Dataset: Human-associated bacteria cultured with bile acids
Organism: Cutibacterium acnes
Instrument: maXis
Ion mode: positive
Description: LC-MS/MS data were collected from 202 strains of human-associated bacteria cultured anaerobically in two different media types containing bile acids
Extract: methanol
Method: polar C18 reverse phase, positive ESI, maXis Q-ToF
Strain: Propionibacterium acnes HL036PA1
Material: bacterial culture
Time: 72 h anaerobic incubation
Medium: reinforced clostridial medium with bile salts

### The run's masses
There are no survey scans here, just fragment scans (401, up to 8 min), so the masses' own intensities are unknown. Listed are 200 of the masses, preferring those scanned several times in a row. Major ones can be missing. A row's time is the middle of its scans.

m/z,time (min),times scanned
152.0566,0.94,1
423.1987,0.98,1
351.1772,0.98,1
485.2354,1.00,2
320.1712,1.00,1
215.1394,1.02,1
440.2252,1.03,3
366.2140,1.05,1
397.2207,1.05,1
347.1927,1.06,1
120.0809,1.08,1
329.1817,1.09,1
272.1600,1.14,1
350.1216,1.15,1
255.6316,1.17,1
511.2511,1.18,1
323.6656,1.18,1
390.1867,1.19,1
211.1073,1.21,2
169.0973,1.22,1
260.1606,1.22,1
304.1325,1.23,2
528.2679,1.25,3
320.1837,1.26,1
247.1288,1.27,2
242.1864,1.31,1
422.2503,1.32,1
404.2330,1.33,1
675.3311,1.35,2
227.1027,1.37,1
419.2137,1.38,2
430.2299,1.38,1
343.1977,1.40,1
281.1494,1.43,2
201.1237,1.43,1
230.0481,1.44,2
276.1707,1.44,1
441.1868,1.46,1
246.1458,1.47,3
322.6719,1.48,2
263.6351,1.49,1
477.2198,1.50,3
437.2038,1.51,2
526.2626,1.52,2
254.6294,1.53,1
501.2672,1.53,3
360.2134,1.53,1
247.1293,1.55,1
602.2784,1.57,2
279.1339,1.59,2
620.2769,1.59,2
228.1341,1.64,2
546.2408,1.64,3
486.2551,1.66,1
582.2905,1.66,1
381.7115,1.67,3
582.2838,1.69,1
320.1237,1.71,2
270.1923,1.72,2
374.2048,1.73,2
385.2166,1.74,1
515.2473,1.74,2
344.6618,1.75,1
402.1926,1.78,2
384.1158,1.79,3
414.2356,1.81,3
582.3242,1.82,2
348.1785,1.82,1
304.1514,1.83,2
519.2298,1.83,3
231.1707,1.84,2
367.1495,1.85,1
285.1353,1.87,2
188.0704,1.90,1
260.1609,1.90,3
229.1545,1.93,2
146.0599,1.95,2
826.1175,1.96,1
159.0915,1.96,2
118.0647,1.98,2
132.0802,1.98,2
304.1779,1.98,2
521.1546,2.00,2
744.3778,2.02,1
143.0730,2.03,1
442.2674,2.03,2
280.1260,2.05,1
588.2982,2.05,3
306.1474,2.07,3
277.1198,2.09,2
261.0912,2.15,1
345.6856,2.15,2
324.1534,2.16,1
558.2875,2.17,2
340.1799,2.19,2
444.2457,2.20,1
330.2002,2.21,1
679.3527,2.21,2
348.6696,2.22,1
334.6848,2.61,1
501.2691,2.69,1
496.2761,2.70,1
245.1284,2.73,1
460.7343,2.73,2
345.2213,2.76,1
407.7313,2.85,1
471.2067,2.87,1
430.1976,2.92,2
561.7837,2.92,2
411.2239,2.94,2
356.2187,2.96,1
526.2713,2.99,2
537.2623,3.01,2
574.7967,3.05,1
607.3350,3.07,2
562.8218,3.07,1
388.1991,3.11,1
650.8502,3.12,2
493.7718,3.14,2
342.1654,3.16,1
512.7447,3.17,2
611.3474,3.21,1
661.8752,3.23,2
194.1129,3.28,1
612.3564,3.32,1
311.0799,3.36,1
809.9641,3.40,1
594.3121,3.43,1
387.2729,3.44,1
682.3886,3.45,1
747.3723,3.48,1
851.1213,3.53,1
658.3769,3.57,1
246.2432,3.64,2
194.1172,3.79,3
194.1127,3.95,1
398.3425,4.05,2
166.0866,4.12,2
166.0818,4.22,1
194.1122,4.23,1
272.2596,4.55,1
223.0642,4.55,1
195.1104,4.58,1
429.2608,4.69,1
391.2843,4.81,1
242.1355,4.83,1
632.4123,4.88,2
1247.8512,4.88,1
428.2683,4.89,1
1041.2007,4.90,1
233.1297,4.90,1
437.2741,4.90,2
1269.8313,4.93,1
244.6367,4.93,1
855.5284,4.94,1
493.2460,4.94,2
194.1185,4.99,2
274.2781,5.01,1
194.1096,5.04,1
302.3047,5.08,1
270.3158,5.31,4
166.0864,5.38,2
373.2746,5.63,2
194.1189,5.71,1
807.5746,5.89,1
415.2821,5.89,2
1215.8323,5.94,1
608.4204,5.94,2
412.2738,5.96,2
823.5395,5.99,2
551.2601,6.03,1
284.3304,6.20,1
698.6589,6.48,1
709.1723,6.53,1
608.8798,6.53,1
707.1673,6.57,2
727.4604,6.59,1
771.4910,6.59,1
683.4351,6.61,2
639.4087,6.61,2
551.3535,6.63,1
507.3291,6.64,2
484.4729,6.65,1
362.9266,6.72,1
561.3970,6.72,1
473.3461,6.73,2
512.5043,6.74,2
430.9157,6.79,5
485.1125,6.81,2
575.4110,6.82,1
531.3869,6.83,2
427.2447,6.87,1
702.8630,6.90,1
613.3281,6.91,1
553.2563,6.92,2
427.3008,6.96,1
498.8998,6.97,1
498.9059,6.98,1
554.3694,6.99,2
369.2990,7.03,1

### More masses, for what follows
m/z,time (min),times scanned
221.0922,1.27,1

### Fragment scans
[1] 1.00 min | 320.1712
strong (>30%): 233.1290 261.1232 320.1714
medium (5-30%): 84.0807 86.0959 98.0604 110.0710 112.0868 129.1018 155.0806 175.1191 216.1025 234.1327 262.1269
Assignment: Fragment formulas: 261.1232 C14H17N2O3+, 233.1290 C13H17N2O2+, 110.0710 C5H8N3+. Tentatively N=C(N)NCCCC1NC(=O)C(Cc2ccc(O)cc2)NC1=O or a related isomer (C15H21N5O3, [M+H]+). Confidence 0.62.

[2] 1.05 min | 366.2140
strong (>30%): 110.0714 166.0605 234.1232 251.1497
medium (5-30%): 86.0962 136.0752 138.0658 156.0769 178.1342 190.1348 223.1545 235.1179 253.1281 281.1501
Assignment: Fragments: 251.1497 C12H19N4O2+, 234.1232 C12H16N3O2+, 166.0605 C7H8N3O2+, 110.0714 C5H8N3+. Tentatively CCC(C)C(N)C(=O)NC(Cc1cnc[nH]1)C(=O)N1CCCC1C(=O)O or a related isomer (C17H27N5O4, [M+H]+). Confidence 0.52.

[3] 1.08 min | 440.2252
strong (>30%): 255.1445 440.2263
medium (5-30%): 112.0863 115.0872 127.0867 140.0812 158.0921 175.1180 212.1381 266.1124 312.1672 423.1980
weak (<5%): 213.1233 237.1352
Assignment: Fragment formulas: 255.1445 C11H19N4O3+, 175.1180 C6H15N4O2+, 158.0921 C6H12N3O2+. Likely formula C18H29N7O6 ([M+H]+, ion C18H30N7O6+). Confidence 0.96.
Chance of each structure for C18H29N7O6 [M+H]+:
16% N=C(N)NCCCC(NC(=O)C1CCCN1C(=O)CNC(=O)C1CCC(=O)N1)C(=O)O (in silico)
84% not listed

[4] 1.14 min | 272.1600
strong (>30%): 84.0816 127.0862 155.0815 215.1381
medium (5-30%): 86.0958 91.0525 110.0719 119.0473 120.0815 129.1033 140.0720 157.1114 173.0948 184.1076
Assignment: Peaks explained: 215.1381 C10H19N2O3+, 127.0862 C6H11N2O+, 84.0816 C5H10N+. Tentatively Gly-Pro-Val, CC(C)C(NC(=O)C1CCCN1C(=O)CN)C(=O)O or a related isomer (C12H21N3O4, [M+H]+). Confidence 0.61.

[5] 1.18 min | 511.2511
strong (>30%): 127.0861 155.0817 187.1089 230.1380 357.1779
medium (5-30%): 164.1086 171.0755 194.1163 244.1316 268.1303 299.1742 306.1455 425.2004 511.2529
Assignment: Fragments: 425.2004 C19H29N4O7+, 357.1779 C15H25N4O6+, 230.1380 C11H20NO4+, 171.0755 C7H11N2O3+, 155.0817 C7H11N2O2+, 127.0861 C6H11N2O+. Tentatively CC(NC(=O)C1CCCN1C(=O)CNC(=O)C1CC(O)CN1C(=O)C1CCCN1C(=O)CN)C(=O)O or a related isomer (C22H34N6O8, [M+H]+). Confidence 0.67.

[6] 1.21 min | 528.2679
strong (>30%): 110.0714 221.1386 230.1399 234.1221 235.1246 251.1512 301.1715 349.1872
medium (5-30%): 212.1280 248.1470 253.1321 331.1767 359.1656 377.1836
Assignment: Assigned product ions: 251.1512 C12H19N4O2+, 212.1280 C11H18NO3+, 110.0714 C5H8N3+. Likely formula C23H37N5O9 ([M+H]+, ion C23H38N5O9+). Confidence 0.79.
Chance of each structure for C23H37N5O9 [M+H]+:
17% CC(C)CC(NCC(=O)C(O)C(O)C(O)CO)C(=O)NC(Cc1cnc[nH]1)C(=O)N1CCCC1C(=O)O (in silico)
3% CCC(C)C(NCC(=O)C(O)C(O)C(O)CO)C(=O)NC(Cc1cnc[nH]1)C(=O)N1CCCC1C(=O)O (in silico)
80% not listed

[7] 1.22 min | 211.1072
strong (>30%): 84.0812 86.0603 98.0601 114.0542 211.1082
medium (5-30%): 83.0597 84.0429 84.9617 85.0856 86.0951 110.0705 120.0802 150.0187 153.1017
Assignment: Peaks explained: 114.0542 C5H8NO2+, 98.0601 C5H8NO+, 86.0603 C4H8NO+, 84.0812 C5H10N+. Tentatively Cyclic-Pro-hyp, O=C1C2CC(O)CN2C(=O)C2CCCN12 or a related isomer (C10H14N2O3, [M+H]+). Confidence 0.60. Likely class: Carboxylic acids and derivatives.

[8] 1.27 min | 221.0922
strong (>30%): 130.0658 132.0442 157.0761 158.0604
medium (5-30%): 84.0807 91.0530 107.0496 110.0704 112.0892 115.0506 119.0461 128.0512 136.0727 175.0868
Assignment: Mass differences fit CH2O2 to 175.0868, CH2O2 + H2O to 157.0761. Fragments: 175.0868 C10H11N2O+, 158.0604 C10H8NO+, 157.0761 C10H9N2+, 132.0442 C8H6NO+, 130.0658 C9H8N+, 107.0496 C7H7O+. Tentatively Oxindolylalanine, NC(CC1C(=O)Nc2ccccc21)C(=O)O (C11H12N2O3, [M+H]+). Confidence 0.54.
Chance of each structure for C11H12N2O3 [M+H]+:
54% Oxindolylalanine, NC(CC1C(=O)Nc2ccccc21)C(=O)O
46% not listed

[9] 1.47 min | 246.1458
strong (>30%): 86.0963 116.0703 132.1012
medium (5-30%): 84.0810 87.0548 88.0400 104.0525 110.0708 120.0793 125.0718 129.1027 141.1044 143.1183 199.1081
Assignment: Fragment formulas: 132.1012 C6H14NO2+, 116.0703 C5H10NO2+, 86.0963 C5H12N+, 84.0810 C5H10N+. Likely formula C10H19N3O4 ([M+H]+, ion C10H20N3O4+). Confidence 0.96.
Chance of each structure for C10H19N3O4 [M+H]+:
25% Gly-Gly-Ile, CCC(C)C(NC(=O)CNC(=O)CN)C(=O)O
19% Gly-Gly-Leu, CC(C)CC(NC(=O)CNC(=O)CN)C(=O)O
56% not listed

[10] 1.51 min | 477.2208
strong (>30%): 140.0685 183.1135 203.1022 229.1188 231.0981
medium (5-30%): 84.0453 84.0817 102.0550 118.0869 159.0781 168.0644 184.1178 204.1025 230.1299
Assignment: Assigned ions: 231.0981 C9H15N2O5+, 203.1022 C8H15N2O4+. Likely formula C19H32N4O10 ([M+H]+, ion C19H33N4O10+). Confidence 0.94. Likely class: Polypeptides.
Chance of each structure for C19H32N4O10 [M+H]+:
16% CC(C)C(NC(=O)C(CCC(=O)O)NC(=O)C(CCC(=O)O)NC(=O)C(N)C(C)O)C(=O)O (in silico)
84% not listed

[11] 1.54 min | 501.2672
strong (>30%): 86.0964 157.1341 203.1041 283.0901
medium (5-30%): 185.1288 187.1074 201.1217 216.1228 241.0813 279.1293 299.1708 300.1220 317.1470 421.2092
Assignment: Fragment formulas: 283.0901 C7H15N4O8+, 241.0813 C10H13N2O5+, 203.1041 C9H11N6+, 185.1288 C9H17N2O2+, 157.1341 C8H17N2O+, 86.0964 C5H12N+. Likely formula C21H36N6O8 ([M+H]+, ion C21H37N6O8+). Confidence 0.94. Likely class: Polypeptides.
Chance of each structure for C21H36N6O8 [M+H]+:
10% CC(C)CC(NC(=O)C(C)N)C(=O)NC(CC(N)=O)C(=O)N1CCCC1C(=O)NC(CO)C(=O)O (in silico)
90% not listed

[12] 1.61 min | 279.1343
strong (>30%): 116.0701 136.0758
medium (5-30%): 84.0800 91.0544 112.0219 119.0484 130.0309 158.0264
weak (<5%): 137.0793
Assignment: Assigned product ions: 136.0758 C8H10NO+, 119.0484 C8H7O+, 116.0701 C5H10NO2+, 91.0544 C7H7+. [M+H]+ of C14H18N2O4. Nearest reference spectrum tyrosyl-proline, NC(Cc1ccc(O)cc1)C(=O)N1CCCC1C(=O)O; the fit is partial, so an isomer is as likely.

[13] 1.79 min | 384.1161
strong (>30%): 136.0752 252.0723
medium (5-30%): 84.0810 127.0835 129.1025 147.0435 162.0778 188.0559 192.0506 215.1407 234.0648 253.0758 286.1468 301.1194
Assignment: Mass differences fit C5H8O4 to 252.0723. Peaks explained: 162.0778 C7H8N5+, 136.0752 C8H10NO+, 129.1025 C6H13N2O+, 84.0810 C5H10N+. [M+H]+ of C14H17N5O8, probably S-N6-succinyladenosine, O=C(O)CC(Nc1ncnc2c1ncn2C1OC(CO)C(O)C1O)C(=O)O. Confidence 0.79.
Chance of each structure for C14H17N5O8 [M+H]+:
79% S-N6-succinyladenosine, O=C(O)CC(Nc1ncnc2c1ncn2C1OC(CO)C(O)C1O)C(=O)O
21% not listed

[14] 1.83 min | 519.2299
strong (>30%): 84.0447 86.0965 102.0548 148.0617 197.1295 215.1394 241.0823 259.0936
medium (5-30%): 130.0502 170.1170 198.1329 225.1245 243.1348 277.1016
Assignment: Likely formula C21H34N4O11 ([M+H]+, ion C21H35N4O11+). Confidence 0.99. Likely class: Polypeptides.
Chance of each structure for C21H34N4O11 [M+H]+:
15% CC(C)CC(NC(=O)C(N)CCC(=O)O)C(=O)NC(CCC(=O)O)C(=O)NC(CCC(=O)O)C(=O)O (in silico)
85% not listed

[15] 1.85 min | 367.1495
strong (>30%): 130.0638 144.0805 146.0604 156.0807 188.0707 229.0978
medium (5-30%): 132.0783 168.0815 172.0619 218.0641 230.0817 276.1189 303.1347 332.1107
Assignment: Assigned product ions: 188.0707 C11H10NO2+, 146.0604 C9H8NO+, 144.0805 C10H10N+. Tentative: 1-beta-D-Glucopyranosyl-L-tryptophan (C17H22N2O7, [M+H]+), NC(Cc1cn(C2OC(CO)C(O)C(O)C2O)c2ccccc12)C(=O)O, or a close isomer.

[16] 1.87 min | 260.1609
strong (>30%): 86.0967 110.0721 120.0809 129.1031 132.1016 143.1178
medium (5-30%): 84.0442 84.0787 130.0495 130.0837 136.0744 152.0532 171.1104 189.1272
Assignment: Likely formula C11H21N3O4 ([M+H]+, ion C11H22N3O4+). Confidence 0.81. Likely class: Carboxylic acids and derivatives.
Chance of each structure for C11H21N3O4 [M+H]+:
19% Gly-Ala-Ile, CCC(C)C(NC(=O)C(C)NC(=O)CN)C(=O)O
10% Gly-Ile-Ala, CCC(C)C(NC(=O)CN)C(=O)NC(C)C(=O)O
8% Ala-Gly-Ile, CCC(C)C(NC(=O)CNC(=O)C(C)N)C(=O)O
63% not listed

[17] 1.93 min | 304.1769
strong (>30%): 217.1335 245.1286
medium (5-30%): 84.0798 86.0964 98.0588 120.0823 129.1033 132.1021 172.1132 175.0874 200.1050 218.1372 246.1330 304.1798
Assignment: Fragments: 245.1286 C14H17N2O2+, 217.1335 C13H17N2O+, 175.0874 C10H11N2O+, 132.1021 C6H14NO2+, 86.0964 C5H12N+, 84.0798 C5H10N+. Likely N=C(N)NCCCC1NC(=O)C(Cc2ccccc2)NC1=O or a close isomer (C15H21N5O2, [M+H]+). Confidence 0.76. Likely class: Carboxylic acids and derivatives.

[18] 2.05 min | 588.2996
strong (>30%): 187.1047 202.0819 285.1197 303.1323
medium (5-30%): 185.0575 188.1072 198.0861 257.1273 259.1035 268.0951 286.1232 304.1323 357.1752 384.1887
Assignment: Likely formula C24H41N7O10 ([M+H]+, ion C24H42N7O10+). Confidence 0.91. Likely class: Carboxylic acids and derivatives.

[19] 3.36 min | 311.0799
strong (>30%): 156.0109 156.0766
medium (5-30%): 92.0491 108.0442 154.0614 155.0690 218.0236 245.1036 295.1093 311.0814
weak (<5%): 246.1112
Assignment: Peaks explained: 156.0766 C6H10N3O2+, 156.0109 C6H6NO2S+, 108.0442 C6H6NO+, 92.0491 C6H6N+. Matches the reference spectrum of Sulfadimethoxine. Formula C12H14N4O4S, ion [M+H]+, structure c1(OC)nc(NS(=O)(=O)c2ccc(N)cc2)cc(OC)n1. The isomer Sulfadoxine (COc1ncnc(NS(=O)(=O)c2ccc(N)cc2)c1OC) fits about as well.

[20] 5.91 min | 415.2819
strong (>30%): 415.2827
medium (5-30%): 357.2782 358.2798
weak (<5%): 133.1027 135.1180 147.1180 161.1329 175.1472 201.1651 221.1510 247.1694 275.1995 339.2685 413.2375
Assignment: Fragments: 247.1694 C16H23O2+, 161.1329 C12H17+. ChenoDeoxyCholic acid, CC(CCC(=O)O)C1CCC2C3C(O)CC4CC(O)CCC4(C)C3CCC12C or a close isomer (C24H40O4, [M+Na]+). Confidence 0.92. Likely class: Steroids and steroid derivatives.

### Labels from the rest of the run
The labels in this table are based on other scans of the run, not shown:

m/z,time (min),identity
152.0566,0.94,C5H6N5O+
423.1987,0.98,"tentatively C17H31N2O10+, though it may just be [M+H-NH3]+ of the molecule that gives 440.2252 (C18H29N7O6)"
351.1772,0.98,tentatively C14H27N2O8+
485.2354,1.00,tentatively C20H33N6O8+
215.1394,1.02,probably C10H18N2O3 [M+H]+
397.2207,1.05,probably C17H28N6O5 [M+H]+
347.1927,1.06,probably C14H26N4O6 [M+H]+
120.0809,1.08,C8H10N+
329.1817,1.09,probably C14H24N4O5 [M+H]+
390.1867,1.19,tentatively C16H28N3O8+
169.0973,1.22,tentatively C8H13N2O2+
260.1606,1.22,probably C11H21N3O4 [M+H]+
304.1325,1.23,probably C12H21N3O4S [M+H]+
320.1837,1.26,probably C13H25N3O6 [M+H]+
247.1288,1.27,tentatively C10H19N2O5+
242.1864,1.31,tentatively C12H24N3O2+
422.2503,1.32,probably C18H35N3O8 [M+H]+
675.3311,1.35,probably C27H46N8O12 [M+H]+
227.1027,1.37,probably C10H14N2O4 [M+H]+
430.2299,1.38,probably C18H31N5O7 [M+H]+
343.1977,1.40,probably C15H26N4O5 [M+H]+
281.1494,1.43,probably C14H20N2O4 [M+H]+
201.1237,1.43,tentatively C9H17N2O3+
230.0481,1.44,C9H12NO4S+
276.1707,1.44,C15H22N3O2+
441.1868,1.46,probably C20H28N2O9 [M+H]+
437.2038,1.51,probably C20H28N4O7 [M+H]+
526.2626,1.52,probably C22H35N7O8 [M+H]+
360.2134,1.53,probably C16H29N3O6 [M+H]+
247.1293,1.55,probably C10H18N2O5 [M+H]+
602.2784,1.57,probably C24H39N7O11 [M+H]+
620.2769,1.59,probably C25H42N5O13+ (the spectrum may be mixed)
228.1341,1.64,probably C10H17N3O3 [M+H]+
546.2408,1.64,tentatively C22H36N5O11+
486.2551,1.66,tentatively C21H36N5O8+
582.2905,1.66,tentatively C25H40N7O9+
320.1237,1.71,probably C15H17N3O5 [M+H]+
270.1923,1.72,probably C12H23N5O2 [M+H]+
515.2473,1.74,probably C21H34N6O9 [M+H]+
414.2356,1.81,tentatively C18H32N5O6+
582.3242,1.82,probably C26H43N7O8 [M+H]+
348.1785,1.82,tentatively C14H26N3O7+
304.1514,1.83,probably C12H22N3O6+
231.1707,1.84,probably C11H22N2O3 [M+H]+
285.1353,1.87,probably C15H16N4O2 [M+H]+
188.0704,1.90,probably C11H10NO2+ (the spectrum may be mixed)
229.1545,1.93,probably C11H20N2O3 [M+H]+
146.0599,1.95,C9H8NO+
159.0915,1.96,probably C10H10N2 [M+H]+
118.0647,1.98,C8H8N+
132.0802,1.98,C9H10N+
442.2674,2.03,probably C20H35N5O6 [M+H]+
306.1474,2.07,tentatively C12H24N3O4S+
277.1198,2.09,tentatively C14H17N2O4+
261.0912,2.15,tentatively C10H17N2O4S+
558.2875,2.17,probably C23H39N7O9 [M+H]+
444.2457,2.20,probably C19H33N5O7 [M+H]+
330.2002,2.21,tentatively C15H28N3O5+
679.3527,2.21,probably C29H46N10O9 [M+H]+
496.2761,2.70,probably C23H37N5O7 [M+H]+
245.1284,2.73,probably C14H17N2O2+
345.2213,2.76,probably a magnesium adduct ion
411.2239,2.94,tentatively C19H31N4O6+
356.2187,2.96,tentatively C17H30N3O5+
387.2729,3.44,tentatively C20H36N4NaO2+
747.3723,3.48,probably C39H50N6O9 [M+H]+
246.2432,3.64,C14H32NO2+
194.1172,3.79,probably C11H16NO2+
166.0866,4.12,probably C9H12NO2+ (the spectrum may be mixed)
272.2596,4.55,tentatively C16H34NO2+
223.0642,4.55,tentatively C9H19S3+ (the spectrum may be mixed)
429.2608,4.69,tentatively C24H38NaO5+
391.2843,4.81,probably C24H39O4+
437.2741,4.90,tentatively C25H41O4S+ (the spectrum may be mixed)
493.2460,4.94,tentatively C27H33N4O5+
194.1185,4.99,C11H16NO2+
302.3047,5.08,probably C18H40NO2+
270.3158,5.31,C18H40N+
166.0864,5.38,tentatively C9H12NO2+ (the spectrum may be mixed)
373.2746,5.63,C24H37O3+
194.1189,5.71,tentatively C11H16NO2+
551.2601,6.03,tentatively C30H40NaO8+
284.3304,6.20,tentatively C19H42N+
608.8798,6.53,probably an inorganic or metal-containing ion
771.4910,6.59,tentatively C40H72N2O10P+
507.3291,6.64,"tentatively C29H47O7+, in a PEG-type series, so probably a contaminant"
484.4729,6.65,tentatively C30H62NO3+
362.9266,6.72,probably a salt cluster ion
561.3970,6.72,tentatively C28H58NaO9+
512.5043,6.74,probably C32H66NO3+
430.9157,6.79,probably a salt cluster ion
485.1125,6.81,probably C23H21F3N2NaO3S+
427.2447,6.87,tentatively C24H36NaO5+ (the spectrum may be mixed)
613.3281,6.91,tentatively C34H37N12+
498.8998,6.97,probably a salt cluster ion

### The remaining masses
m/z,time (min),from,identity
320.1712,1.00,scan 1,"tentatively N=C(N)NCCCC1NC(=O)C(Cc2ccc(O)cc2)NC1=O or an isomer, C15H21N5O3 [M+H]+"
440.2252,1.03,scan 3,probably C18H29N7O6 [M+H]+
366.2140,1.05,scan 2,"tentatively CCC(C)C(N)C(=O)NC(Cc1cnc[nH]1)C(=O)N1CCCC1C(=O)O or an isomer, C17H27N5O4 [M+H]+"
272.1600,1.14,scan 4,"tentatively Gly-Pro-Val or an isomer, C12H21N3O4 [M+H]+"
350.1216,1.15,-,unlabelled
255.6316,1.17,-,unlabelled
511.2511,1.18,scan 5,"tentatively CC(NC(=O)C1CCCN1C(=O)CNC(=O)C1CC(O)CN1C(=O)C1CCCN1C(=O)CN)C(=O)O or an isomer, C22H34N6O8 [M+H]+"
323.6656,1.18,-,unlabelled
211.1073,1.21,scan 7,"tentatively Cyclic-Pro-hyp or an isomer, C10H14N2O3 [M+H]+"
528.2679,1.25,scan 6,probably C23H37N5O9 [M+H]+
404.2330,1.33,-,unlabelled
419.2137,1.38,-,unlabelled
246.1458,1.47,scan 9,probably C10H19N3O4 [M+H]+
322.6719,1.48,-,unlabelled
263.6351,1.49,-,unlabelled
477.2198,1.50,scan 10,probably C19H32N4O10 [M+H]+
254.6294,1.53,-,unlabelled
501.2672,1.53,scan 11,probably C21H36N6O8 [M+H]+
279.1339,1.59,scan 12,"tentatively tyrosyl-proline or an isomer, C14H18N2O4 [M+H]+"
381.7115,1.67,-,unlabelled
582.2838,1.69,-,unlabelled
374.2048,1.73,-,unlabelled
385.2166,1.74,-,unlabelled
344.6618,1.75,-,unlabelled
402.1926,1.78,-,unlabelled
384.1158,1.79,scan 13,"likely S-N6-succinyladenosine, C14H17N5O8 [M+H]+"
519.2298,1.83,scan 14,probably C21H34N4O11 [M+H]+
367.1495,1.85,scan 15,"tentatively 1-beta-D-Glucopyranosyl-L-tryptophan or an isomer, C17H22N2O7 [M+H]+"
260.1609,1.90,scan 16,probably C11H21N3O4 [M+H]+
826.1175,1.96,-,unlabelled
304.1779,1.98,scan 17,"likely N=C(N)NCCCC1NC(=O)C(Cc2ccccc2)NC1=O or an isomer, C15H21N5O2 [M+H]+"
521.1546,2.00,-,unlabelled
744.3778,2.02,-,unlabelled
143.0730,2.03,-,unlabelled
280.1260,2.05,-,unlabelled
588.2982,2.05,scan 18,probably C24H41N7O10 [M+H]+
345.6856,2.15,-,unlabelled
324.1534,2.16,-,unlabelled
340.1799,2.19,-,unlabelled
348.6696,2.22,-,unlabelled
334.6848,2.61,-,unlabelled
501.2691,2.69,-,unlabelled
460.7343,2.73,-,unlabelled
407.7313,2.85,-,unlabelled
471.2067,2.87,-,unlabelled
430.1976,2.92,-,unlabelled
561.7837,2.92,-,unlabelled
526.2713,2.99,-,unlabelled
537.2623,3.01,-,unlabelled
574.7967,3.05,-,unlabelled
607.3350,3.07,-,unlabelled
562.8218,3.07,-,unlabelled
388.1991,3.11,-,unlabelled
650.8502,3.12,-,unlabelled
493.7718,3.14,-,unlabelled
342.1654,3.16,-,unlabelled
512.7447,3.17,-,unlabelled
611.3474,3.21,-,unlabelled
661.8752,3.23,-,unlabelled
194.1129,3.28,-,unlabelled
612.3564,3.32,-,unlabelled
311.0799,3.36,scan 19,"putatively Sulfadimethoxine or an isomer, C12H14N4O4S [M+H]+, often an added standard"
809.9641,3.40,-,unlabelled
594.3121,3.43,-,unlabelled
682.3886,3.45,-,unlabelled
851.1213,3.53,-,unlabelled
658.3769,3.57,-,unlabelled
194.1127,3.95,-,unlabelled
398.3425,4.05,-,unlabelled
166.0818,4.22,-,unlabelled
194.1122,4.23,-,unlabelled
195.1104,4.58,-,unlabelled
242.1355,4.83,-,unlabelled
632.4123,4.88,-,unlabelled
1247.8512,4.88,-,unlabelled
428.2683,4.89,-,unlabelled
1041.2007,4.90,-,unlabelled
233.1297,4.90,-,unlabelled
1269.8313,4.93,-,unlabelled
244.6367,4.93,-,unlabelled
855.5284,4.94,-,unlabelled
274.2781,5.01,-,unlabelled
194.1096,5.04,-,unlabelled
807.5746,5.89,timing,probably [2M+Na]+ of the molecule that gives 415.2821 (ChenoDeoxyCholic acid or an isomer)
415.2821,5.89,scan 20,"ChenoDeoxyCholic acid or an isomer, C24H40O4 [M+Na]+"
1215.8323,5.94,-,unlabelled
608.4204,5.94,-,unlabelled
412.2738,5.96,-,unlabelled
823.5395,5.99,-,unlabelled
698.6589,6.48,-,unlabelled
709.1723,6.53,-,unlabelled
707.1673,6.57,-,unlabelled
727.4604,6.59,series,"probably a PEG-type polymer or detergent, one of a series 44.026 Da apart in neutral mass"
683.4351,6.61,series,"probably a PEG-type polymer or detergent, one of a series 44.026 Da apart in neutral mass"
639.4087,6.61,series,"probably a PEG-type polymer or detergent, one of a series 44.026 Da apart in neutral mass"
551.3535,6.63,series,"probably a PEG-type polymer or detergent, one of a series 44.026 Da apart in neutral mass"
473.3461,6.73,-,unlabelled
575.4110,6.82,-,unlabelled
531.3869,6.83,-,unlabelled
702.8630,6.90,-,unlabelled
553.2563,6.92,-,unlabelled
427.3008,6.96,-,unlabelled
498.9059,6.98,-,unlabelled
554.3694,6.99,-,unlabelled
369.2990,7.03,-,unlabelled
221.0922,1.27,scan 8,"tentatively Oxindolylalanine, C11H12N2O3 [M+H]+"

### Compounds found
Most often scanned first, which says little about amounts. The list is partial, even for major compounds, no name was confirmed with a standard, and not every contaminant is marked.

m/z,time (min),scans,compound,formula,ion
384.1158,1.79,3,likely S-N6-succinyladenosine,C14H17N5O8,[M+H]+
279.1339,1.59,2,tentatively tyrosyl-proline or an isomer,C14H18N2O4,[M+H]+
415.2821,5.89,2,ChenoDeoxyCholic acid or an isomer,C24H40O4,[M+Na]+
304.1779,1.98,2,likely N=C(N)NCCCC1NC(=O)C(Cc2ccccc2)NC1=O or an isomer,C15H21N5O2,[M+H]+
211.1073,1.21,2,tentatively Cyclic-Pro-hyp or an isomer,C10H14N2O3,[M+H]+
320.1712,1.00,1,tentatively N=C(N)NCCCC1NC(=O)C(Cc2ccc(O)cc2)NC1=O or an isomer,C15H21N5O3,[M+H]+
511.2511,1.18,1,tentatively CC(NC(=O)C1CCCN1C(=O)CNC(=O)C1CC(O)CN1C(=O)C1CCCN1C(=O)CN)C(=O)O or an isomer,C22H34N6O8,[M+H]+
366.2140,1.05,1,tentatively CCC(C)C(N)C(=O)NC(Cc1cnc[nH]1)C(=O)N1CCCC1C(=O)O or an isomer,C17H27N5O4,[M+H]+
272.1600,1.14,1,tentatively Gly-Pro-Val or an isomer,C12H21N3O4,[M+H]+
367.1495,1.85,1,tentatively 1-beta-D-Glucopyranosyl-L-tryptophan or an isomer,C17H22N2O7,[M+H]+
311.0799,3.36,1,"putatively Sulfadimethoxine or an isomer, often an added standard",C12H14N4O4S,[M+H]+
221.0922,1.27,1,tentatively Oxindolylalanine,C11H12N2O3,[M+H]+